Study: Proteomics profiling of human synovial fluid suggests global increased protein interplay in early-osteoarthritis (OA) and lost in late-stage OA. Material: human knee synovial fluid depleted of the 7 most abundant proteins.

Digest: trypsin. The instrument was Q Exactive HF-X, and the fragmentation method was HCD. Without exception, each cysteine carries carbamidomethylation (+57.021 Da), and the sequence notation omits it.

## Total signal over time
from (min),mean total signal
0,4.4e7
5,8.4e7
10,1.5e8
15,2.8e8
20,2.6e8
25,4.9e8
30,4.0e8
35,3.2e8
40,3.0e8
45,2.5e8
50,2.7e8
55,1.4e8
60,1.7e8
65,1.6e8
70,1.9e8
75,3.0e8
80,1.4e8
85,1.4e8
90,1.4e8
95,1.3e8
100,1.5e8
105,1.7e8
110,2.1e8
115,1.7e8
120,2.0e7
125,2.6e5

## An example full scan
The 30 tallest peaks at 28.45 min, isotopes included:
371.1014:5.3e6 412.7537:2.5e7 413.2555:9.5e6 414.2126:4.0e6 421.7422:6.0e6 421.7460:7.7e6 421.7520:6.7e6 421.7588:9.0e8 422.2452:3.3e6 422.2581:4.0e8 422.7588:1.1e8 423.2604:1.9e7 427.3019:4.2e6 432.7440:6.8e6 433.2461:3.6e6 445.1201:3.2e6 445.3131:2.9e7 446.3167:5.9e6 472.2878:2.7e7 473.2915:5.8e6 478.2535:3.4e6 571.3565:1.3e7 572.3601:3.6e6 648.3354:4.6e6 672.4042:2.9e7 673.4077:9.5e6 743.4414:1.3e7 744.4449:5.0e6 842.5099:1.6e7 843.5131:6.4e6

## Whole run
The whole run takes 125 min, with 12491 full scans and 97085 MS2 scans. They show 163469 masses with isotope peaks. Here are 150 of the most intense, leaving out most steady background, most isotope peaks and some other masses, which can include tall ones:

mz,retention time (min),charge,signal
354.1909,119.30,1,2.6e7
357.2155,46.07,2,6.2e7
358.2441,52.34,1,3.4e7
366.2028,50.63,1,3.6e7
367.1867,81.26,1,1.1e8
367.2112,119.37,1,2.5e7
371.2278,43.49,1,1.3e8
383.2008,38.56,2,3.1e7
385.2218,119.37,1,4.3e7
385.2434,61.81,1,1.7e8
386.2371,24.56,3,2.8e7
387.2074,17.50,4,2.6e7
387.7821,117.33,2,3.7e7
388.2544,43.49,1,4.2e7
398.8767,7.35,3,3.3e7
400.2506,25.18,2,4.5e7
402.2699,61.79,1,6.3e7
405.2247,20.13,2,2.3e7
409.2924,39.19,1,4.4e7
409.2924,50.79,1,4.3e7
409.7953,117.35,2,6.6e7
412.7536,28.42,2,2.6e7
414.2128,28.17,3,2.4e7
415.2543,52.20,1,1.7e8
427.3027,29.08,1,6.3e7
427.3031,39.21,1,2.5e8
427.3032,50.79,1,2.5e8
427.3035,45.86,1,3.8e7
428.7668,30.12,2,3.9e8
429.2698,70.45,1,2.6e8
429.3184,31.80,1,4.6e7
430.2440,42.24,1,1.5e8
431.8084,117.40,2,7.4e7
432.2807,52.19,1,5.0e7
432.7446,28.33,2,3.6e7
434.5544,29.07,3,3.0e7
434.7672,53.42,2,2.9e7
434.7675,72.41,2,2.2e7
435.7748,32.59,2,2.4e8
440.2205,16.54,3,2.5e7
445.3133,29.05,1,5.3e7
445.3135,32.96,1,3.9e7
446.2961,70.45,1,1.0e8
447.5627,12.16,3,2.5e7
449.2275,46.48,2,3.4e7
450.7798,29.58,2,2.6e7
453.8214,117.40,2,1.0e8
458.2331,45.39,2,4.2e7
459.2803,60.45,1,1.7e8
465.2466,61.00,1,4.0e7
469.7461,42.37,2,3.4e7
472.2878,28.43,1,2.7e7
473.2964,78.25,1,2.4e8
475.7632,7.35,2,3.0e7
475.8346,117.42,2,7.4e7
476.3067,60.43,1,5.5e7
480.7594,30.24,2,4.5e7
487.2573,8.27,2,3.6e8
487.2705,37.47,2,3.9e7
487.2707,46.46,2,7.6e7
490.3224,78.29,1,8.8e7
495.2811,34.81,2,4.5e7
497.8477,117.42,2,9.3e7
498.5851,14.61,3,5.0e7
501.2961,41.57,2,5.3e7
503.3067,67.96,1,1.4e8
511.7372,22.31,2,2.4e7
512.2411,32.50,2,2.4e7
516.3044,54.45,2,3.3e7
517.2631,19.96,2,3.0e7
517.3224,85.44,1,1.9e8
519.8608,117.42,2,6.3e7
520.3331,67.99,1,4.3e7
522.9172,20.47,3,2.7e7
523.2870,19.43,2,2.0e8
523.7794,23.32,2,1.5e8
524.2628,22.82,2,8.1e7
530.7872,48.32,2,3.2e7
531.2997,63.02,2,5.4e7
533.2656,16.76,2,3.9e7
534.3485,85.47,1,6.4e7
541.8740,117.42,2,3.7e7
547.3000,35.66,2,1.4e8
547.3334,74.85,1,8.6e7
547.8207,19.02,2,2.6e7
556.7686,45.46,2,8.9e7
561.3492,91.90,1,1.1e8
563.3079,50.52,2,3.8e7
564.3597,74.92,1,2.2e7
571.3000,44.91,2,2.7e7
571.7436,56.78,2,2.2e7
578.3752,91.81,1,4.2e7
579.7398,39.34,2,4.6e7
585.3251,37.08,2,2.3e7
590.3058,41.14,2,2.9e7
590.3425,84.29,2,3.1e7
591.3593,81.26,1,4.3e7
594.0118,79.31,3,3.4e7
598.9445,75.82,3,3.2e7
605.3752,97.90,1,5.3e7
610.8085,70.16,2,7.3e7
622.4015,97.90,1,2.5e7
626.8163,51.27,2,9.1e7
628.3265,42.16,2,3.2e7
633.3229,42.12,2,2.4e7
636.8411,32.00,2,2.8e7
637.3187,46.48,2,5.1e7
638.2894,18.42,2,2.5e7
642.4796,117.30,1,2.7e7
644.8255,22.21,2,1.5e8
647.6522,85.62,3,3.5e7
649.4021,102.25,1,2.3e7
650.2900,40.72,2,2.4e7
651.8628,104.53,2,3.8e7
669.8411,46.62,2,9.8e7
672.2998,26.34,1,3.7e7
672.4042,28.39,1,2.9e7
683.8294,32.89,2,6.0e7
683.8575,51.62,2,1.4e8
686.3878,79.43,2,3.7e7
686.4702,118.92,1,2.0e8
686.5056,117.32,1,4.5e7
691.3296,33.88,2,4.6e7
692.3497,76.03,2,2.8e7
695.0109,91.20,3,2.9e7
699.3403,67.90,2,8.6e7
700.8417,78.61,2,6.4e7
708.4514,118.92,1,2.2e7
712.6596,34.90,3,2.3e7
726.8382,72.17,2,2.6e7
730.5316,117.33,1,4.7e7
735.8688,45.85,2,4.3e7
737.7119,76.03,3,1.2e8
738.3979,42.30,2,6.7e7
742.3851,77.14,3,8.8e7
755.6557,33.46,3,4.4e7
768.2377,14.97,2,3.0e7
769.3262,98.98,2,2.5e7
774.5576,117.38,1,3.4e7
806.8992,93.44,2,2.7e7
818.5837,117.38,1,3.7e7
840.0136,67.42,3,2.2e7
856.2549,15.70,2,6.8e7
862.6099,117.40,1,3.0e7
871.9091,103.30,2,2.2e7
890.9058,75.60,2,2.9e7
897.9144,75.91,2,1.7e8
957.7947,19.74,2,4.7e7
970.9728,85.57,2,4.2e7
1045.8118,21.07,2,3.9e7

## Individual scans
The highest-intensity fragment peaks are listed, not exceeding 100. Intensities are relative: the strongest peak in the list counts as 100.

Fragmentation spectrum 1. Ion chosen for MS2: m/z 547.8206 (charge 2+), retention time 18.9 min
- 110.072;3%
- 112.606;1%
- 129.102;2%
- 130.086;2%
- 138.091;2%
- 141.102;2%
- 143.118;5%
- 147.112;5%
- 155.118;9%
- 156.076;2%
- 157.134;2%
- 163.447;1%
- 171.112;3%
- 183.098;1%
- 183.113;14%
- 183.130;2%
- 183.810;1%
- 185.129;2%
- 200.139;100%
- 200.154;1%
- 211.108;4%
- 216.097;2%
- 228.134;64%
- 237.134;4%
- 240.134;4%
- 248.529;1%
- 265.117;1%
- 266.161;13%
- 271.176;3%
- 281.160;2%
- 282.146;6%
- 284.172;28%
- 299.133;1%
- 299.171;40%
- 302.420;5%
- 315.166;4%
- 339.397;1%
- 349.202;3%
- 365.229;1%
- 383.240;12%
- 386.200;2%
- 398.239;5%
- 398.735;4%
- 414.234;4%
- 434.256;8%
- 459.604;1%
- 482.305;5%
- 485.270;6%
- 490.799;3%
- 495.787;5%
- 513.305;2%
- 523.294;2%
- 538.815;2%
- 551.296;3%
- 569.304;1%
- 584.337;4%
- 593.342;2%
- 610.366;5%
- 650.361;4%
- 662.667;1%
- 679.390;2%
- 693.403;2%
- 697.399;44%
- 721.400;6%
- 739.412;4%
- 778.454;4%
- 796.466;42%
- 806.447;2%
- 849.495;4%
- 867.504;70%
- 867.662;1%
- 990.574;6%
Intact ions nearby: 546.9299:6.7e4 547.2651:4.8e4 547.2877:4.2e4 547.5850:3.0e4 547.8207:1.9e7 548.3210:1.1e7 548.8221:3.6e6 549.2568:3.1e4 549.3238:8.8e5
Peaks accounted for: 110.072 -> imm. H | 129.102 -> y1-H2O | 130.086 -> y1-NH3 | 143.118 -> int AV-CO | 147.112 -> y1 | 157.134 -> int LA-CO | 171.112 -> int AV | 185.129 -> int LA | 200.139 -> a2 | 211.108 -> b2-NH3 | 216.097 -> int SQ | 228.134 -> b2 | 237.134 -> int VH | 266.161 -> y2-H2O | 271.176 -> a3 | 281.160 -> b3-H2O | 282.146 -> b3-NH3 | 284.172 -> y2 | 299.171 -> b3 | 315.166 -> int VSQ | 349.202 -> y6++ | 365.229 -> y3-H2O | 383.240 -> y3 | 386.200 -> int AVSQ | 398.239 -> b4 | 398.735 -> y7++ | 414.234 -> int VSQV | 434.256 -> y8++ | 482.305 -> y4 | 485.270 -> b5 | 490.799 -> y9++ | 538.815 -> prec-H2O++ | 593.342 -> y5-NH3 | 610.366 -> y5 | 679.390 -> y6-H2O | 697.399 -> y6 | 778.454 -> y7-H2O | 796.466 -> y7 | 849.495 -> y8-H2O | 867.504 -> y8
Peptide candidates:
  NLAVSQVVHK [near certain]
Source protein: Alpha-1-antichymotrypsin (SERPINA3, P01011)

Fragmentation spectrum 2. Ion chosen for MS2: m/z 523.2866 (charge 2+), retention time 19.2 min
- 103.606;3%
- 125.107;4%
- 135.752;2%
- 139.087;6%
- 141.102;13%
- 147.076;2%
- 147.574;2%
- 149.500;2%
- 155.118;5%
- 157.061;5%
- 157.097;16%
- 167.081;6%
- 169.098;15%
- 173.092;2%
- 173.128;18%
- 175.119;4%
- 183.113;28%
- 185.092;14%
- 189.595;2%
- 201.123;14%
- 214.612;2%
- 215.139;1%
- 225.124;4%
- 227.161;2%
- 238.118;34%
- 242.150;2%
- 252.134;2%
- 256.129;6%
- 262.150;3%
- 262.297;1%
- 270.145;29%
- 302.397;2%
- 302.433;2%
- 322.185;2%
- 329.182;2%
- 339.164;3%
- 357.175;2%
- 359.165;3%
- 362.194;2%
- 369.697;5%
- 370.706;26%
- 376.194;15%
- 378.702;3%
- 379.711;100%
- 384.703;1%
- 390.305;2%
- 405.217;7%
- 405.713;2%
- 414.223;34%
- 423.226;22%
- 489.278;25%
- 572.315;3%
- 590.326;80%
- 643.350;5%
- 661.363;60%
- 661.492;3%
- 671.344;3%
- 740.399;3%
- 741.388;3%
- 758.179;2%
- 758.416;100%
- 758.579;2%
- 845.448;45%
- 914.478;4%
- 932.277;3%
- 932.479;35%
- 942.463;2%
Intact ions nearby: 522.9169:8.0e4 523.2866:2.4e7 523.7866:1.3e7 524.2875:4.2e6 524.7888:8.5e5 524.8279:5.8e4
Peaks accounted for: 141.102 -> int PA-CO | 157.097 -> int SP-CO | 167.081 -> int SP-H2O | 169.098 -> int PA | 173.092 -> int AT | 173.128 -> a2 | 175.119 -> y1 | 183.113 -> b2-H2O | 185.092 -> int SP | 201.123 -> b2 | 215.139 -> int TL | 238.118 -> int SPA-H2O | 256.129 -> int SPA | 262.150 -> y2 | 270.145 -> b3-H2O | 329.182 -> int TLN | 357.175 -> int SPAT | 359.165 -> y3-NH3 | 370.706 -> y7-H2O++ | 376.194 -> y3 | 379.711 -> y7++ | 414.223 -> y8-H2O++ | 423.226 -> y8++ | 489.278 -> y4 | 572.315 -> y5-H2O | 590.326 -> y5 | 643.350 -> y6-H2O | 661.363 -> y6 | 740.399 -> y7-H2O | 741.388 -> y7-NH3 | 758.416 -> y7 | 845.448 -> y8 | 932.479 -> y9
Peptide candidates:
  LSSPATLNSR [near certain]
Source protein: Trypsin (P00761, Sus scrofa), a common contaminant

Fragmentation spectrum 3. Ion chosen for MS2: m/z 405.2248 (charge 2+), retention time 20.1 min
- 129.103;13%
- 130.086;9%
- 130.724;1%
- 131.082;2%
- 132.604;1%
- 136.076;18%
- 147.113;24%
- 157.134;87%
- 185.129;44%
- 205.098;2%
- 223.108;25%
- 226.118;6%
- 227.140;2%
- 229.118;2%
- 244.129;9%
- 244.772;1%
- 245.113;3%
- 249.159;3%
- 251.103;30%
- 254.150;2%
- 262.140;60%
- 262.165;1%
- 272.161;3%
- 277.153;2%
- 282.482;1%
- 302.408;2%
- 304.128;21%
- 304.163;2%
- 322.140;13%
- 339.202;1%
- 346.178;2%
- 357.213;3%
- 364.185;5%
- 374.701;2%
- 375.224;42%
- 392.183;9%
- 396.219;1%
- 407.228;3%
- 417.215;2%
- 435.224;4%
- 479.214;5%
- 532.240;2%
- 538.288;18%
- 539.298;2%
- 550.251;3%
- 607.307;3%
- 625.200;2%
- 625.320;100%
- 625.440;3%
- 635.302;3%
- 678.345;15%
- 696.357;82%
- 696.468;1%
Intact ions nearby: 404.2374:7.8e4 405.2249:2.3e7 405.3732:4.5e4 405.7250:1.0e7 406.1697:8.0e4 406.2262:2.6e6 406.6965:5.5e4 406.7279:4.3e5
Peaks accounted for: 129.103 -> y1-H2O | 130.086 -> y1-NH3 | 136.076 -> imm. Y | 147.113 -> y1 | 157.134 -> a2 | 185.129 -> b2 | 223.108 -> int SY-CO | 229.118 -> int LD | 244.129 -> y2-H2O | 245.113 -> y2-NH3 | 249.159 -> int YL-CO | 251.103 -> int SY | 254.150 -> b3-H2O | 262.140 -> y2 | 272.161 -> b3 | 277.153 -> int YL | 304.128 -> int ASY-H2O | 322.140 -> int ASY | 346.178 -> int SYL-H2O | 357.213 -> y3-H2O | 364.185 -> int SYL | 375.224 -> y3 | 392.183 -> int YLD | 396.219 -> prec-H2O++ | 407.228 -> a4 | 417.215 -> b4-H2O | 435.224 -> b4 | 479.214 -> int SYLD | 538.288 -> y4 | 607.307 -> y5-H2O | 625.320 -> y5 | 678.345 -> y6-H2O | 696.357 -> y6
Peptide candidates:
  LASYLDK [near certain]
Source protein: Keratin, type I cytoskeletal 10 (KRT10, P13645) (or a close relative), a common contaminant

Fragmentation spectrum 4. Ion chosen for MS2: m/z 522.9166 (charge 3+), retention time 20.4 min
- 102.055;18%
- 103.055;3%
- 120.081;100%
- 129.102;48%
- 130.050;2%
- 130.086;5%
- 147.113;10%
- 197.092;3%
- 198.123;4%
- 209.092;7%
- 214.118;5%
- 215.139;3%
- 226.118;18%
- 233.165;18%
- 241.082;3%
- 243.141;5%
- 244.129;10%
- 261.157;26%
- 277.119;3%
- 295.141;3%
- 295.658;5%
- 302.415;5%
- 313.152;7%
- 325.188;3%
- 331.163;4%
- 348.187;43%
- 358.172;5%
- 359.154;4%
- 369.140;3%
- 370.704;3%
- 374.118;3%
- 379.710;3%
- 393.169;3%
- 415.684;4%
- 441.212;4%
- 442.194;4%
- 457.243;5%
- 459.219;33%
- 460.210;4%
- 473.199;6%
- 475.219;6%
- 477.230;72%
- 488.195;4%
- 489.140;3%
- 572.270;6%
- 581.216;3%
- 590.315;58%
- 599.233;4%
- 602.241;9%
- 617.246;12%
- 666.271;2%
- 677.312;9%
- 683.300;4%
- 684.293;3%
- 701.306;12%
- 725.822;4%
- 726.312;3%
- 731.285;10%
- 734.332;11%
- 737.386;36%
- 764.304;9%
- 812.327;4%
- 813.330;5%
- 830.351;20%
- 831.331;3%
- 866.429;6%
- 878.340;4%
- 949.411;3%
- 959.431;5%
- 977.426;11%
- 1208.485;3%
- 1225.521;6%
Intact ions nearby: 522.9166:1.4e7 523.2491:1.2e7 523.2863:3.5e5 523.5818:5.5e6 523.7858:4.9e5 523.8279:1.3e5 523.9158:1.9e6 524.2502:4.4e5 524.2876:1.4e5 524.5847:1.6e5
Peaks accounted for: 102.055 -> imm. E | 120.081 -> imm. F | 129.102 -> y1-H2O | 130.086 -> y1-NH3 | 147.113 -> y1 | 197.092 -> b2-NH3 | 214.118 -> b2 | 244.129 -> y2-NH3 | 261.157 -> y2 | 277.119 -> int EF | 295.658 -> y5++ | 325.188 -> b3-NH3 | 331.163 -> y3-NH3 | 348.187 -> y3 | 358.172 -> int NKD | 359.154 -> int KDD | 374.118 -> int DEE | 415.684 -> b7++ | 457.243 -> b4 | 459.219 -> y4-H2O | 460.210 -> y4-NH3 | 473.199 -> int NKDD | 477.230 -> y4 | 572.270 -> b5 | 590.315 -> y5 | 677.312 -> y11++ | 683.300 -> b6-H2O | 684.293 -> b6-NH3 | 701.306 -> b6 | 725.822 -> y12-NH3++ | 734.332 -> y12++ | 737.386 -> y6 | 813.330 -> b7-NH3 | 830.351 -> b7 | 866.429 -> y7 | 977.426 -> b8 | 1208.485 -> y10-NH3 | 1225.521 -> y10
Peptide candidates:
  VNKDDEEFIESNK [near certain]
Source protein: Ceruloplasmin (CP, P00450)

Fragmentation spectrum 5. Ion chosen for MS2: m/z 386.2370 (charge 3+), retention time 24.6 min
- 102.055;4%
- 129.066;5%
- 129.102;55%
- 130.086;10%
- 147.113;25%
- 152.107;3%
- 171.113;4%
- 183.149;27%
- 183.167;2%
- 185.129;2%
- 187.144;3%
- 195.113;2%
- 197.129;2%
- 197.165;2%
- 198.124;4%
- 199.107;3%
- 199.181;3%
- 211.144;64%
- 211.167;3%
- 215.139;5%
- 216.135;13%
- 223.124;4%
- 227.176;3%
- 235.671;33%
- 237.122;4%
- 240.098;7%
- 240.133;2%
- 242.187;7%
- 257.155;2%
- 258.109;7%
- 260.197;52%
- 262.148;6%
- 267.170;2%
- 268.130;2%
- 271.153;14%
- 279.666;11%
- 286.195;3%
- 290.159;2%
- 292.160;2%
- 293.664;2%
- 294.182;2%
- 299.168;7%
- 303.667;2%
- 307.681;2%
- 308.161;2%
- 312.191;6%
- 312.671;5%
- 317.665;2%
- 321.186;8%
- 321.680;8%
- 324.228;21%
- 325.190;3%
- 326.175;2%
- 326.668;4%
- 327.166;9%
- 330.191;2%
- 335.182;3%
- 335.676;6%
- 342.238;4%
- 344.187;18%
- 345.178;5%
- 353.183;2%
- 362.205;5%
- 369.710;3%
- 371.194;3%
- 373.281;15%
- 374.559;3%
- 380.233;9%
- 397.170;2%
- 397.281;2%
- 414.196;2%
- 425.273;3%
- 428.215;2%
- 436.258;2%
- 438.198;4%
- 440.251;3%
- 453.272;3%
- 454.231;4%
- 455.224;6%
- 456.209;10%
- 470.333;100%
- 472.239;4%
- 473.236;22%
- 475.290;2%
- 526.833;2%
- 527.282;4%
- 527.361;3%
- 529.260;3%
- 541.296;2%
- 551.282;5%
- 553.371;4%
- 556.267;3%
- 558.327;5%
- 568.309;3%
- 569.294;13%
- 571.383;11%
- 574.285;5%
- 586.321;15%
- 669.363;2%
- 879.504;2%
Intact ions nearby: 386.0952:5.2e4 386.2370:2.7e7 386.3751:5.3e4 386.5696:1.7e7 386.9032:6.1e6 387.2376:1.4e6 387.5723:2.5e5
Peaks accounted for: 102.055 -> imm. E | 129.102 -> y1-H2O | 130.086 -> y1-NH3 | 147.113 -> y1 | 183.149 -> int PL-CO | 187.144 -> y3++ | 197.129 -> int LT-H2O | 198.124 -> b2-H2O | 199.107 -> b2-NH3 | 199.181 -> int LI-CO | 211.144 -> int PL | 215.139 -> int LT | 216.135 -> b2 | 227.176 -> int LI | 235.671 -> y4++ | 237.122 -> b4++ | 240.098 -> int EQ-H2O | 242.187 -> y2-H2O | 258.109 -> int EQ | 260.197 -> y2 | 286.195 -> y5++ | 293.664 -> b5++ | 294.182 -> int LTP-H2O | 312.191 -> int LTP | 324.228 -> int PLI | 327.166 -> b3-H2O | 335.182 -> b6-H2O++ | 335.676 -> b6-NH3++ | 344.187 -> b6++ | 345.178 -> b3 | 353.183 -> int EQL-H2O | 371.194 -> int EQL | 373.281 -> y3 | 380.233 -> prec-H2O+++ | 425.273 -> int LTPL | 440.251 -> b8-H2O++ | 455.224 -> b4-H2O | 456.209 -> b4-NH3 | 470.333 -> y4 | 472.239 -> int EQLT | 473.236 -> b4 | 553.371 -> y5-H2O | 558.327 -> a5 | 568.309 -> b5-H2O | 569.294 -> b5-NH3 | 571.383 -> y5 | 586.321 -> b5 | 669.363 -> b6-H2O
Peptide candidates:
  SKEQLTPLIK [near certain]
Source protein: Apolipoprotein A-II (APOA2, P02652)

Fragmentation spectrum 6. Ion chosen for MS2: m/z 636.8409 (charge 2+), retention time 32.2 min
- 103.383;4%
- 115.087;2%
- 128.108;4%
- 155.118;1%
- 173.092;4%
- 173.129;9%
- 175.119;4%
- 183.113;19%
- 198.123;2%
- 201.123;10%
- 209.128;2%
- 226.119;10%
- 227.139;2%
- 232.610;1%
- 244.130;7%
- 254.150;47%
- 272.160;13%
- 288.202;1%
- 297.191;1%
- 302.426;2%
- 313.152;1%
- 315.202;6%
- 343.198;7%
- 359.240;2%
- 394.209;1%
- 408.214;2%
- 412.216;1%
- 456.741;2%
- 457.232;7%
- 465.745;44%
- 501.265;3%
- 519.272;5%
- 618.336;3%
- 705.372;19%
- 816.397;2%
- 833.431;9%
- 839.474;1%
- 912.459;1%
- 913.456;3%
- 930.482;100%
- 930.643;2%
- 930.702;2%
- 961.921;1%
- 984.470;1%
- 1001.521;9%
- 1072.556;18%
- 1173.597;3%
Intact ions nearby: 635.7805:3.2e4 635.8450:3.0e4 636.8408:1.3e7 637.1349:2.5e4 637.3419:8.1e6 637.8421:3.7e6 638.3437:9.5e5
Peaks accounted for: 173.092 -> int TA | 173.129 -> a2 | 175.119 -> y1 | 183.113 -> b2-H2O | 198.123 -> int PQ-CO | 201.123 -> b2 | 226.119 -> int PQ | 244.130 -> int TAA | 254.150 -> b3-H2O | 272.160 -> b3 | 288.202 -> y2 | 313.152 -> int PQS | 315.202 -> a4 | 343.198 -> b4 | 359.240 -> y3 | 408.214 -> y7-H2O++ | 412.216 -> int PQSV | 456.741 -> y8-H2O++ | 457.232 -> y8-NH3++ | 465.745 -> y8++ | 501.265 -> y9++ | 519.272 -> y4 | 618.336 -> y5 | 705.372 -> y6 | 816.397 -> y7-NH3 | 833.431 -> y7 | 913.456 -> y8-NH3 | 930.482 -> y8 | 1001.521 -> y9 | 1072.556 -> y10 | 1173.597 -> y11
Peptide candidates:
  VTAAPQSVCALR [near certain]
Source protein: Alpha-2-macroglobulin (A2M, P01023)

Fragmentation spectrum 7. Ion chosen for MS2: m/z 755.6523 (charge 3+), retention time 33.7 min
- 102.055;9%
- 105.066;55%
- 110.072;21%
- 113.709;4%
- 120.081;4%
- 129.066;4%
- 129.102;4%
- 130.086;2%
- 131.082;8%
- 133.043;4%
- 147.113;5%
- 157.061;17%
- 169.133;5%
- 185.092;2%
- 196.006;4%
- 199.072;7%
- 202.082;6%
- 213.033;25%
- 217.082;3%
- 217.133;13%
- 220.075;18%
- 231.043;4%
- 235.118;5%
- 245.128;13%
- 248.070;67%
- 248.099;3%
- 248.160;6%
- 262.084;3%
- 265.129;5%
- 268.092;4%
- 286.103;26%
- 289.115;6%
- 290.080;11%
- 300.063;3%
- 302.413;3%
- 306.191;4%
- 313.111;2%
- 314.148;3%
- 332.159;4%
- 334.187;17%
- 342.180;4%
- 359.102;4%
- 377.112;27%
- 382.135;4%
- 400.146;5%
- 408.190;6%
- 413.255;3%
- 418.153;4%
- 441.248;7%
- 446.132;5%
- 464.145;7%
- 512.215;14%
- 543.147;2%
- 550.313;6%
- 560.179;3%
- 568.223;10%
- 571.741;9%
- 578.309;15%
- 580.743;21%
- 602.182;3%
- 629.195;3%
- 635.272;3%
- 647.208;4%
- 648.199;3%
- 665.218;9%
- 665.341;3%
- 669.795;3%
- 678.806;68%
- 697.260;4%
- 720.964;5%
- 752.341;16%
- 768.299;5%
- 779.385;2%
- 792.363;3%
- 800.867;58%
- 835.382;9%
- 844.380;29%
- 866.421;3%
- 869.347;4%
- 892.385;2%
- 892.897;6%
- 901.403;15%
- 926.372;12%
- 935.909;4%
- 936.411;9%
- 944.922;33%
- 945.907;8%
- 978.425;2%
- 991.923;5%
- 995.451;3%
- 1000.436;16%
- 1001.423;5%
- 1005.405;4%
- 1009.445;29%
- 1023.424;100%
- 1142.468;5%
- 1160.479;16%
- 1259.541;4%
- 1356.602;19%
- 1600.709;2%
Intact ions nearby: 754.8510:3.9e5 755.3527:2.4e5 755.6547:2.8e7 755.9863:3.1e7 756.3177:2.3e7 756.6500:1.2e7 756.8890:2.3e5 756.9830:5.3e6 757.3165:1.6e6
Peaks accounted for: 102.055 -> imm. E | 110.072 -> imm. H | 120.081 -> imm. F | 129.102 -> y1-H2O | 130.086 -> y1-NH3 | 133.043 -> imm. C(cam) | 147.113 -> y1 | 185.092 -> int SP | 199.072 -> int ES-H2O | 202.082 -> int SN | 217.082 -> int ES | 217.133 -> int PF-CO | 220.075 -> a2 | 235.118 -> int HP | 245.128 -> int PF | 248.070 -> b2 | 248.160 -> y2 | 262.084 -> int CT | 289.115 -> int SNS | 290.080 -> int CE | 314.148 -> int SPF-H2O | 332.159 -> int SPF | 334.187 -> int PVH | 342.180 -> int PFP | 359.102 -> b3-H2O | 377.112 -> b3 | 408.190 -> y3 | 418.153 -> int ESNS | 441.248 -> int PFPV | 446.132 -> b4-H2O | 464.145 -> b4 | 512.215 -> y9++ | 560.179 -> b5-H2O | 568.223 -> y4 | 571.741 -> y10-H2O++ | 578.309 -> int PFPVH | 580.743 -> y10++ | 647.208 -> b6-H2O | 648.199 -> b6-NH3 | 665.218 -> b6 | 669.795 -> y12-H2O++ | 678.806 -> y12++ | 697.260 -> y5 | 752.341 -> y13++ | 768.299 -> y6 | 792.363 -> y14-NH3++ | 800.867 -> y14++ | 835.382 -> y15-H2O++ | 844.380 -> y15++ | 869.347 -> y7 | 892.385 -> y16-H2O++ | 892.897 -> y16-NH3++ | 901.403 -> y16++ | 926.372 -> y8 | 935.909 -> y17-H2O++ | 936.411 -> y17-NH3++ | 944.922 -> y17++ | 1000.436 -> y18-H2O++ | 1005.405 -> y9-H2O | 1009.445 -> y18++ | 1023.424 -> y9 | 1142.468 -> y10-H2O | 1160.479 -> y10 | 1259.541 -> y11 | 1356.602 -> y12 | 1600.709 -> y14
Peptide candidates:
  SCESNSPFPVHPGTAECCTK [near certain]
Source protein: Vitamin D-binding protein (GC, P02774)

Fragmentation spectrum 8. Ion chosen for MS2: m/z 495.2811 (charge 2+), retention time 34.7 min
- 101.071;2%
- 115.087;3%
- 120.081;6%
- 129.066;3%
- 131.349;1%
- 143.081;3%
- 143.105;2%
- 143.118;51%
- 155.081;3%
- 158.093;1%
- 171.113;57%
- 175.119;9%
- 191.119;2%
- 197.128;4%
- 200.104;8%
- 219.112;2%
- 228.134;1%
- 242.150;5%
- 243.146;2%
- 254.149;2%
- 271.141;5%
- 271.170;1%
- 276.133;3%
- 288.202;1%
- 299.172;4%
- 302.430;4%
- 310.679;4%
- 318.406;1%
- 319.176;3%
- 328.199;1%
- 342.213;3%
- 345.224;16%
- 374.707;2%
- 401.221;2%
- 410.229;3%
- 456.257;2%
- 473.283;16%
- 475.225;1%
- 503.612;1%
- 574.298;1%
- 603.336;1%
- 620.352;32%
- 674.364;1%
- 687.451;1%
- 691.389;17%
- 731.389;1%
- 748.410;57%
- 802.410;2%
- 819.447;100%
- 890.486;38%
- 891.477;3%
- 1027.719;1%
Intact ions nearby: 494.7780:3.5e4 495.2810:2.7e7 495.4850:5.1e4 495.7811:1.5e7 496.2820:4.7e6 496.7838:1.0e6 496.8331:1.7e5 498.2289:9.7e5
Peaks accounted for: 101.071 -> imm. Q | 115.087 -> int AA-CO | 120.081 -> imm. F | 129.066 -> int AG | 143.081 -> int AA | 143.118 -> a2 | 158.093 -> y1-NH3 | 171.113 -> b2 | 175.119 -> y1 | 191.119 -> int AF-CO | 200.104 -> int AAG | 219.112 -> int AF | 242.150 -> b3 | 271.141 -> int AAGA | 276.133 -> int FQ | 288.202 -> y2 | 299.172 -> b4 | 310.679 -> y5++ | 328.199 -> y3-NH3 | 345.224 -> y3 | 374.707 -> y7++ | 410.229 -> y8++ | 456.257 -> y4-NH3 | 473.283 -> y4 | 620.352 -> y5 | 674.364 -> y6-NH3 | 691.389 -> y6 | 731.389 -> y7-NH3 | 748.410 -> y7 | 819.447 -> y8 | 890.486 -> y9
Peptide candidates:
  VAAGAFQGLR [near certain]
Source protein: Leucine-rich alpha-2-glycoprotein (LRG1, P02750)

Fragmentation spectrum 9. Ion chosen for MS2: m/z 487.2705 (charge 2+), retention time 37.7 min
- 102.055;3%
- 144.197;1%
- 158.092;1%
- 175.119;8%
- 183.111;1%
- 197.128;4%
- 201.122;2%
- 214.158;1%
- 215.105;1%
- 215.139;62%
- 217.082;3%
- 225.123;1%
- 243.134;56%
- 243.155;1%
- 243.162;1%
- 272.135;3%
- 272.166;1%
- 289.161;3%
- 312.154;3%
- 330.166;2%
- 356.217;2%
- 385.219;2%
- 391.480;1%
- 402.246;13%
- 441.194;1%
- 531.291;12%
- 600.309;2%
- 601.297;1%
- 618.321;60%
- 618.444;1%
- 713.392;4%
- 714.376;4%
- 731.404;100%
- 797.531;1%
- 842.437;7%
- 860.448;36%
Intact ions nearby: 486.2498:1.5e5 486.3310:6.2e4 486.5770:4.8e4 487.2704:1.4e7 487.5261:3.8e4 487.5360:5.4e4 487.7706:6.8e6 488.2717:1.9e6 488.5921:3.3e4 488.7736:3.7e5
Peaks accounted for: 102.055 -> imm. E | 158.092 -> y1-NH3 | 175.119 -> y1 | 183.111 -> int IS-H2O | 201.122 -> int IS | 215.139 -> a2 | 217.082 -> int SE | 225.123 -> b2-H2O | 243.134 -> b2 | 272.135 -> y2-NH3 | 289.161 -> y2 | 312.154 -> int EIS-H2O | 330.166 -> int EIS | 356.217 -> b3 | 385.219 -> y3-NH3 | 402.246 -> y3 | 531.291 -> y4 | 600.309 -> y5-H2O | 601.297 -> y5-NH3 | 618.321 -> y5 | 713.392 -> y6-H2O | 714.376 -> y6-NH3 | 731.404 -> y6 | 842.437 -> y7-H2O | 860.448 -> y7
Peptide candidates:
  IEISELNR [near certain]
Source protein: Keratin, type II cytoskeletal 1 (KRT1, P04264) (or a close relative), a common contaminant

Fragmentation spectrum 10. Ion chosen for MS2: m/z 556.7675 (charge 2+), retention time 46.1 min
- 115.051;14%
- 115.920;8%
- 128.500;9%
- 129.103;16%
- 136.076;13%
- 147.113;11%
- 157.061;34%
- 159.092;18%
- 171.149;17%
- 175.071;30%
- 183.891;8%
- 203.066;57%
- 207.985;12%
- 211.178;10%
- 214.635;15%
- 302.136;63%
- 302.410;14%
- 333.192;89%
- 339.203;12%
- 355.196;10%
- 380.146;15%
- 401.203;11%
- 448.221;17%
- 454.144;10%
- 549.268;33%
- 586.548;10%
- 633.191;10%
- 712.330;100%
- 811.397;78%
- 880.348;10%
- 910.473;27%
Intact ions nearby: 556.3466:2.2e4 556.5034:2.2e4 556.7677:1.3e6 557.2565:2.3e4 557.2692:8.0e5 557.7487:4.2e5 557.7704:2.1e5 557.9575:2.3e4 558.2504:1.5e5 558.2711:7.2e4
Peaks accounted for: 129.103 -> y1-H2O | 136.076 -> imm. Y | 147.113 -> y1 | 159.092 -> imm. W | 175.071 -> a2 | 203.066 -> b2 | 302.136 -> b3 | 333.192 -> y2 | 380.146 -> int YTD | 401.203 -> b4 | 448.221 -> y3 | 549.268 -> y4 | 712.330 -> y5 | 811.397 -> y6 | 910.473 -> y7
Peptide candidates:
  SDVVYTDWK [near certain]
Source protein: Alpha-1-acid glycoprotein 1 (ORM1, P02763)

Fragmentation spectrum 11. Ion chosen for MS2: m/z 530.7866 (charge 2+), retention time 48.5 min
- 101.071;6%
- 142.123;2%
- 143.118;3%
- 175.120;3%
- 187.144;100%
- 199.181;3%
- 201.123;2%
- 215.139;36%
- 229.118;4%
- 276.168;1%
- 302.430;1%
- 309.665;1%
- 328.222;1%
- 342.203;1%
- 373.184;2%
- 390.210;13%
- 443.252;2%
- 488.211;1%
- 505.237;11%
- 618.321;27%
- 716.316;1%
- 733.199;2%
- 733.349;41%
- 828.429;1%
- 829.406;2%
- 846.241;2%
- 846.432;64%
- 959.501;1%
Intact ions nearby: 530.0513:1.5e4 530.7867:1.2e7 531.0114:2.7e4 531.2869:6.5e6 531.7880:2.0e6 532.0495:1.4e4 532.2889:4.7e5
Peaks accounted for: 175.120 -> y1 | 187.144 -> a2 | 201.123 -> int LD-CO | 215.139 -> b2 | 229.118 -> int LD | 276.168 -> y2 | 309.665 -> y5++ | 328.222 -> b3 | 342.203 -> int LLD | 373.184 -> y3-NH3 | 390.210 -> y3 | 443.252 -> b4 | 488.211 -> y4-NH3 | 505.237 -> y4 | 618.321 -> y5 | 716.316 -> y6-NH3 | 733.349 -> y6 | 828.429 -> y7-H2O | 829.406 -> y7-NH3 | 846.432 -> y7
Peptide candidates:
  TLLDIDNTR [near certain]
Source protein: Keratin, type I cytoskeletal 9 (KRT9, P35527) (or a close relative), a common contaminant

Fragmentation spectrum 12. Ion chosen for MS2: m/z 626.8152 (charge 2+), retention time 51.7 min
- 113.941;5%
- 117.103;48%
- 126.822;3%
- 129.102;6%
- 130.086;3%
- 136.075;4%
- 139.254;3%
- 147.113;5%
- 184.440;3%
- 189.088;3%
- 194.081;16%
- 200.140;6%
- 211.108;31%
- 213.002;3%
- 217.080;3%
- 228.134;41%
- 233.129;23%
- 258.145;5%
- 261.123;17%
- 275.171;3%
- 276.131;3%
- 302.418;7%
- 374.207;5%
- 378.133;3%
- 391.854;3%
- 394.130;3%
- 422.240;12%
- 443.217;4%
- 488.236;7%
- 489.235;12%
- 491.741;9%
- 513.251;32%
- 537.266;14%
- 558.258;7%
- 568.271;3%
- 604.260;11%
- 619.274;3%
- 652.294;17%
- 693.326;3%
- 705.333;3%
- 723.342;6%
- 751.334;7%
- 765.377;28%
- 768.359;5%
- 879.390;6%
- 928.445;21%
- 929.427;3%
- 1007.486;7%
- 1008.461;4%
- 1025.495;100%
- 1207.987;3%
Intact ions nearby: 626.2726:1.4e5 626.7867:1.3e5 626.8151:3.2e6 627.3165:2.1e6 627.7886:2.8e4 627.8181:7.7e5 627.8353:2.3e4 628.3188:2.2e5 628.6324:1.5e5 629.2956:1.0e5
Peaks accounted for: 129.102 -> y1-H2O | 130.086 -> y1-NH3 | 136.075 -> imm. Y | 147.113 -> y1 | 200.140 -> a2 | 211.108 -> b2-NH3 | 228.134 -> b2 | 233.129 -> int PY-CO | 258.145 -> y2-NH3 | 261.123 -> int PY | 275.171 -> y2 | 374.207 -> int PYL | 378.133 -> int DDF | 422.240 -> y3 | 489.235 -> int PYLD | 513.251 -> y8++ | 537.266 -> y4 | 568.271 -> y9-H2O++ | 604.260 -> int PYLDD | 652.294 -> y5 | 751.334 -> int PYLDDF | 765.377 -> y6 | 928.445 -> y7 | 1007.486 -> y8-H2O | 1008.461 -> y8-NH3 | 1025.495 -> y8
Peptide candidates:
  VQPYLDDFQK [near certain]
Source protein: Apolipoprotein A-I (APOA1, P02647)

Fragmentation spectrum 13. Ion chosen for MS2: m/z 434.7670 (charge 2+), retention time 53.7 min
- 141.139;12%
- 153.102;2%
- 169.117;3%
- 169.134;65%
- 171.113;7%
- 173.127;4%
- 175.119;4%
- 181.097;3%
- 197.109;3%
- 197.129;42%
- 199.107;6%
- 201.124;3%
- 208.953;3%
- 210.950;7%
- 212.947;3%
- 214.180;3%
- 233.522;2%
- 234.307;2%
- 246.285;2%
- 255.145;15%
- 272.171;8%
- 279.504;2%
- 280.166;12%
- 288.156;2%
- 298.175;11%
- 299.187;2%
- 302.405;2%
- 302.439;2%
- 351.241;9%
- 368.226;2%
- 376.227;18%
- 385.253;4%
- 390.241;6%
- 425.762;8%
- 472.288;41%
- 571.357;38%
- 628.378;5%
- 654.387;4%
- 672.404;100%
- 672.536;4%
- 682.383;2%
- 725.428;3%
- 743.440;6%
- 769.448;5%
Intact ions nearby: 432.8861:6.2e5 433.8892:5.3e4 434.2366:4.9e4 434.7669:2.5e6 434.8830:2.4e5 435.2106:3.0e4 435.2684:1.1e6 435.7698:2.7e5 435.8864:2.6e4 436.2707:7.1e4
Peaks accounted for: 173.127 -> a2 | 175.119 -> y1 | 201.124 -> b2 | 255.145 -> y2-NH3 | 272.171 -> y2 | 280.166 -> b3-H2O | 298.175 -> b3 | 425.762 -> prec-H2O++ | 472.288 -> y4 | 571.357 -> y5
Peptide candidates:
  LSPVISPR [very likely]
Source protein: Isoform 5 of 3',5'-cyclic-AMP phosphodiesterase 4D (PDE4D, Q08499-6) (or a close relative)

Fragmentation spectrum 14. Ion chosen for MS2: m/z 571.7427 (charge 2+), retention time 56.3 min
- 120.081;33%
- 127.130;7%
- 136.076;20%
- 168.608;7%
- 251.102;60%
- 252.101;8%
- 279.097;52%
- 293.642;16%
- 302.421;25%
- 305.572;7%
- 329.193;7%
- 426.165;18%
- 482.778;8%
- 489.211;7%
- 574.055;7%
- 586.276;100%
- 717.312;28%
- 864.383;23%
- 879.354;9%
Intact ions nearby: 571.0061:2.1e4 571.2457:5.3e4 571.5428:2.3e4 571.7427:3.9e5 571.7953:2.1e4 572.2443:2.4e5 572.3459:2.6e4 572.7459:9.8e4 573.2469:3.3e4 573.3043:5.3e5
Peaks accounted for: 120.081 -> imm. F | 136.076 -> imm. Y | 251.102 -> a2 | 279.097 -> b2 | 293.642 -> y5++ | 329.193 -> y3 | 426.165 -> b3 | 586.276 -> y5 | 717.312 -> y6 | 864.383 -> y7
Peptide candidates:
  DYFMPCPGR [near certain]
Source protein: Hemopexin (HPX, P02790)

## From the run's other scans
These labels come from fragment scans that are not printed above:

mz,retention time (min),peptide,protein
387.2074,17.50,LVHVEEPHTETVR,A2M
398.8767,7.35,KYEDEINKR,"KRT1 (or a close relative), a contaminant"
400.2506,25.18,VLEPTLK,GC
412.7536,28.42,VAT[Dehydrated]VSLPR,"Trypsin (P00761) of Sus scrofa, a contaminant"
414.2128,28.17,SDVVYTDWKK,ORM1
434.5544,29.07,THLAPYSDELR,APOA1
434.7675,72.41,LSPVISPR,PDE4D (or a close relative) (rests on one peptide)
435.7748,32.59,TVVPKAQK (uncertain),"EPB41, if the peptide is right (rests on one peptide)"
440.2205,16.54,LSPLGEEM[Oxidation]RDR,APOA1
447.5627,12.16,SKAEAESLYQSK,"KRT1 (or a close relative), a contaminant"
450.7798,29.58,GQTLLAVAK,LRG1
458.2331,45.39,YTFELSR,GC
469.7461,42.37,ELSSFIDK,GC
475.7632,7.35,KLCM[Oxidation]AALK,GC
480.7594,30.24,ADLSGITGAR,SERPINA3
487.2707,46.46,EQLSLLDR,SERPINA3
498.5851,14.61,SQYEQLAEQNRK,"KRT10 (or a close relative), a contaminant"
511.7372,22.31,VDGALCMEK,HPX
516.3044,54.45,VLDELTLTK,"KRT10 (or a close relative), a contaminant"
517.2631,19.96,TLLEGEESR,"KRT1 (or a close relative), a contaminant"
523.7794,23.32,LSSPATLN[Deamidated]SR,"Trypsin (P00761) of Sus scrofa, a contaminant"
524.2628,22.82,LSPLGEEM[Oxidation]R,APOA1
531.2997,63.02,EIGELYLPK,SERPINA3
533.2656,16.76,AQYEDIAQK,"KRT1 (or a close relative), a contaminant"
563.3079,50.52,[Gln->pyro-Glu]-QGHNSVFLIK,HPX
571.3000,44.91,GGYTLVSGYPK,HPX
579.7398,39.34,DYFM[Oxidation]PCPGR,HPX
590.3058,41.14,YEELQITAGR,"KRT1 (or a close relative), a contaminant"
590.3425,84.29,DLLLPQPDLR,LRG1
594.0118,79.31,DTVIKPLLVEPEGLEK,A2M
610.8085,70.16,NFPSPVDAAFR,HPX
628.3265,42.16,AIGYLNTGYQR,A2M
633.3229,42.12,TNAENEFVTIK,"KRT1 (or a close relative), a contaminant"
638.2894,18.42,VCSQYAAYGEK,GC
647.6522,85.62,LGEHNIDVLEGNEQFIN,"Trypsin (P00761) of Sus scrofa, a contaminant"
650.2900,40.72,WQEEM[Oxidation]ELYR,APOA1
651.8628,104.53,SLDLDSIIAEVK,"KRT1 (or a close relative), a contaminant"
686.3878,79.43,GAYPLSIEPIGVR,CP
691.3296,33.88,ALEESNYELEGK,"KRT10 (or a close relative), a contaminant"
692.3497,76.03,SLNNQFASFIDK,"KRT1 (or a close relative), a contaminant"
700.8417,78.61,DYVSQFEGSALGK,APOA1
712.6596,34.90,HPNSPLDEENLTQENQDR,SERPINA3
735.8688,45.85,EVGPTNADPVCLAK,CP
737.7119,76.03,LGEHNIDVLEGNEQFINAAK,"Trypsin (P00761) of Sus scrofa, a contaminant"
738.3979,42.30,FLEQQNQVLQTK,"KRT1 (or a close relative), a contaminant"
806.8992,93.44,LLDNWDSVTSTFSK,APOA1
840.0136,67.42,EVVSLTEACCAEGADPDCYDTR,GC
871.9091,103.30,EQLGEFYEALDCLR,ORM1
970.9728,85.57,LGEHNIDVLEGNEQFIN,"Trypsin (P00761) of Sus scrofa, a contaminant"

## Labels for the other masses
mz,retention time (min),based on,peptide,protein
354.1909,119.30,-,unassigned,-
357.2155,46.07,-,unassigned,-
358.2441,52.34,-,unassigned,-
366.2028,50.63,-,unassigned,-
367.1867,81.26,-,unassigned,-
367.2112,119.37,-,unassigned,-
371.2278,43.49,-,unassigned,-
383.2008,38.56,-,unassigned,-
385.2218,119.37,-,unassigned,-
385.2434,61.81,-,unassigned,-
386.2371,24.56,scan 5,SKEQLTPLIK,APOA2
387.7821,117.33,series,"probably a PEG-type polymer or detergent, one of a series 44.026 Da apart in neutral mass",-
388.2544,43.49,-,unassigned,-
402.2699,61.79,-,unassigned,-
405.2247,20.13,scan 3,LASYLDK,"KRT10 (or a close relative), a contaminant"
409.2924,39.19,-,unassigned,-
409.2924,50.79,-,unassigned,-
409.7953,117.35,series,"probably a PEG-type polymer or detergent, one of a series 44.026 Da apart in neutral mass",-
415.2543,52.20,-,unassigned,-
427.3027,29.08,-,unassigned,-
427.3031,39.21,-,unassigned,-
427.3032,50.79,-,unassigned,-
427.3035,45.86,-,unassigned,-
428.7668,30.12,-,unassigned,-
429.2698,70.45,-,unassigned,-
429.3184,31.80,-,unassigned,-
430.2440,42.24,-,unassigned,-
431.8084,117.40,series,"probably a PEG-type polymer or detergent, one of a series 44.026 Da apart in neutral mass",-
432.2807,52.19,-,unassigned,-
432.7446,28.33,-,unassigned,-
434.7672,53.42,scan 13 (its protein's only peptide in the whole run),LSPVISPR,PDE4D (or a close relative) (rests on one peptide)
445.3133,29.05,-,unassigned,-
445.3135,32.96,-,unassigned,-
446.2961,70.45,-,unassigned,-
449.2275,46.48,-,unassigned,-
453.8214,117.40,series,"probably a PEG-type polymer or detergent, one of a series 44.026 Da apart in neutral mass",-
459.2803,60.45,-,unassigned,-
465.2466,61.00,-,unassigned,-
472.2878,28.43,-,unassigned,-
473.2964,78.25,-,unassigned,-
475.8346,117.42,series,"probably a PEG-type polymer or detergent, one of a series 44.026 Da apart in neutral mass",-
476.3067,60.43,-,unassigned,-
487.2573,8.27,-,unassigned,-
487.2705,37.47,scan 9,IEISELNR,"KRT1 (or a close relative), a contaminant"
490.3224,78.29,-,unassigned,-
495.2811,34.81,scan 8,VAAGAFQGLR,LRG1
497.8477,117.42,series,"probably a PEG-type polymer or detergent, one of a series 44.026 Da apart in neutral mass",-
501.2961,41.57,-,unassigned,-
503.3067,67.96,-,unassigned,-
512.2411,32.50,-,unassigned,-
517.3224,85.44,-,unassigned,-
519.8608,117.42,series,"probably a PEG-type polymer or detergent, one of a series 44.026 Da apart in neutral mass",-
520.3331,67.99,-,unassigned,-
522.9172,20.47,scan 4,VNKDDEEFIESNK,CP
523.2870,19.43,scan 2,LSSPATLNSR,"Trypsin (P00761) of Sus scrofa, a contaminant"
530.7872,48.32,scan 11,TLLDIDNTR,"KRT9 (or a close relative), a contaminant"
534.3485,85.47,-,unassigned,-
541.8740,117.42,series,"probably a PEG-type polymer or detergent, one of a series 44.026 Da apart in neutral mass",-
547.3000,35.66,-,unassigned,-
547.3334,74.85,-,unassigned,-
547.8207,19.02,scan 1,NLAVSQVVHK,SERPINA3
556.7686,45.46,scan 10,SDVVYTDWK,ORM1
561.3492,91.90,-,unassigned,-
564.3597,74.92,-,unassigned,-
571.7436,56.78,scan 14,DYFMPCPGR,HPX
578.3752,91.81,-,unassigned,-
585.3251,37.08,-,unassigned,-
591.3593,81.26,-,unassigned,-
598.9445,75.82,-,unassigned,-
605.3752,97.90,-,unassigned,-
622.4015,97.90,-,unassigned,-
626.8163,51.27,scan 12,VQPYLDDFQK,APOA1
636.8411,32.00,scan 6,VTAAPQSVCALR,A2M
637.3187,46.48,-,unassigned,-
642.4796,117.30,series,"probably a PEG-type polymer or detergent, one of a series 44.026 Da apart in neutral mass",-
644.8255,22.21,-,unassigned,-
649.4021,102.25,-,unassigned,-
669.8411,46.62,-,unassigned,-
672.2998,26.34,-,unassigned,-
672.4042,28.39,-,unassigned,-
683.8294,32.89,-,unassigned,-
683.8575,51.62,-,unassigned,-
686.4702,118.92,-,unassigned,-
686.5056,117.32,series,"probably a PEG-type polymer or detergent, one of a series 44.026 Da apart in neutral mass",-
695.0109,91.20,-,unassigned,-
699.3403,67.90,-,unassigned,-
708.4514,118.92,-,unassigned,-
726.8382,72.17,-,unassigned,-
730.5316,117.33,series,"probably a PEG-type polymer or detergent, one of a series 44.026 Da apart in neutral mass",-
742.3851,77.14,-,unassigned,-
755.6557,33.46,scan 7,SCESNSPFPVHPGTAECCTK,GC
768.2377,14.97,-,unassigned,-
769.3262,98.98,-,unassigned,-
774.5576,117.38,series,"probably a PEG-type polymer or detergent, one of a series 44.026 Da apart in neutral mass",-
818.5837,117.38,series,"probably a PEG-type polymer or detergent, one of a series 44.026 Da apart in neutral mass",-
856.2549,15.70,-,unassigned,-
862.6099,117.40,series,"probably a PEG-type polymer or detergent, one of a series 44.026 Da apart in neutral mass",-
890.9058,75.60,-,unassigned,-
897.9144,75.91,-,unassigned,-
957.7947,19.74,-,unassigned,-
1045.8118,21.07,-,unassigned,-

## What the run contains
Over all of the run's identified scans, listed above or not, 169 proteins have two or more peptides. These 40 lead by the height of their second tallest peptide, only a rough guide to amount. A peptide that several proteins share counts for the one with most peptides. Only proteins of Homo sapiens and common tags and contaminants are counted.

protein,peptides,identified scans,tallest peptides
"Trypsin (P00761, Sus scrofa), a common contaminant",23,141,9.0e8 2.0e8 1.2e8
"Apolipoprotein A-I (APOA1, P02647)",41,179,9.1e7 8.1e7 6.4e7
"Alpha-1-antichymotrypsin (SERPINA3, P01011)",29,109,7.6e7 5.4e7 4.5e7
"Hemopexin (HPX, P02790)",42,290,7.3e7 4.6e7 3.8e7
"Keratin, type I cytoskeletal 10 (KRT10, P13645), a common contaminant",35,112,5.0e7 4.6e7 3.3e7
"Vitamin D-binding protein (GC, P02774)",36,154,4.5e7 4.4e7 4.2e7
"Keratin, type II cytoskeletal 1 (KRT1, P04264), a common contaminant",44,171,6.7e7 3.9e7 3.9e7
"Ceruloplasmin (CP, P00450)",58,164,4.3e7 3.7e7 2.7e7
"Alpha-2-macroglobulin (A2M, P01023)",74,260,3.4e7 3.2e7 2.8e7
"Leucine-rich alpha-2-glycoprotein (LRG1, P02750)",14,52,4.5e7 3.1e7 2.6e7
"Alpha-1-acid glycoprotein 1 (ORM1, P02763)",24,100,8.9e7 2.4e7 2.2e7
"Antithrombin-III (SERPINC1, P01008)",30,93,2.1e7 2.0e7 1.6e7
"Apolipoprotein A-II (APOA2, P02652)",13,31,2.8e7 1.7e7 3.7e6
"Angiotensinogen (AGT, P01019)",13,43,1.7e7 1.5e7 8.6e6
"Keratin, type II cytoskeletal 2 epidermal (KRT2, P35908), a common contaminant",29,73,2.0e7 1.4e7 1.3e7
"Alpha-1B-glycoprotein (A1BG, P04217)",13,58,2.0e7 1.4e7 1.4e7
"Albumin (ALB, P02769, Bos taurus), a common contaminant",21,32,1.7e7 1.4e7 9.3e6
"C-reactive protein (CRP, P02741)",3,8,1.6e7 1.4e7 1.0e6
"Keratin, type I cytoskeletal 9 (KRT9, P35527), a common contaminant",26,96,3.2e7 1.2e7 1.0e7
"Ubiquitin-ribosomal protein eL40 fusion protein (UBA52, P62987) (or a close relative)",6,38,2.5e7 1.2e7 4.9e6
"Cartilage oligomeric matrix protein (COMP, P49747)",27,61,1.1e7 1.1e7 8.4e6
"Beta-2-glycoprotein 1 (APOH, P02749)",14,44,1.3e7 1.0e7 6.8e6
"Gelsolin (GSN, P06396)",33,72,1.1e7 9.9e6 8.2e6
"Zinc-alpha-2-glycoprotein (AZGP1, P25311)",22,64,1.2e7 9.1e6 6.3e6
"Lumican (LUM, P51884)",11,38,1.1e7 9.1e6 5.1e6
"Pigment epithelium-derived factor (SERPINF1, P36955)",12,29,1.0e7 9.1e6 7.3e6
"Phosphatidylethanolamine-binding protein 1 (PEBP1, P30086)",8,16,9.8e6 8.5e6 7.4e6
"Transthyretin (TTR, P02766)",14,38,2.1e7 8.2e6 4.5e6
"Complement factor B (CFB, P00751)",21,47,9.0e6 8.1e6 7.8e6
"Complement C3 (C3, P01024)",68,162,7.3e6 7.2e6 7.0e6
"Protein AMBP (AMBP, P02760)",8,27,9.9e6 7.2e6 7.1e6
"Plasma protease C1 inhibitor (SERPING1, P05155)",11,32,1.1e7 7.0e6 5.2e6
"Aggrecan core protein (ACAN, P16112)",30,72,1.1e7 6.8e6 6.7e6
"Glutathione S-transferase Mu 2 (GSTM2, P28161) (or a close relative)",5,7,1.5e7 6.7e6 5.9e5
"Serotransferrin (TF, Q29443, Bos taurus), a common contaminant",34,72,7.4e6 6.4e6 5.1e6
"Apolipoprotein E (APOE, P02649)",16,29,9.6e6 6.3e6 5.9e6
"Apolipoprotein A-IV (APOA4, P06727)",24,38,5.5e6 4.7e6 4.6e6
"Fatty acid-binding protein, adipocyte (FABP4, P15090)",3,8,6.1e6 4.6e6 3.6e6
"Keratin, type II cytoskeletal 5 (KRT5, P13647), a common contaminant",14,24,4.9e6 4.4e6 3.8e6
"Apolipoprotein D (APOD, P05090)",6,22,5.7e6 4.2e6 2.2e6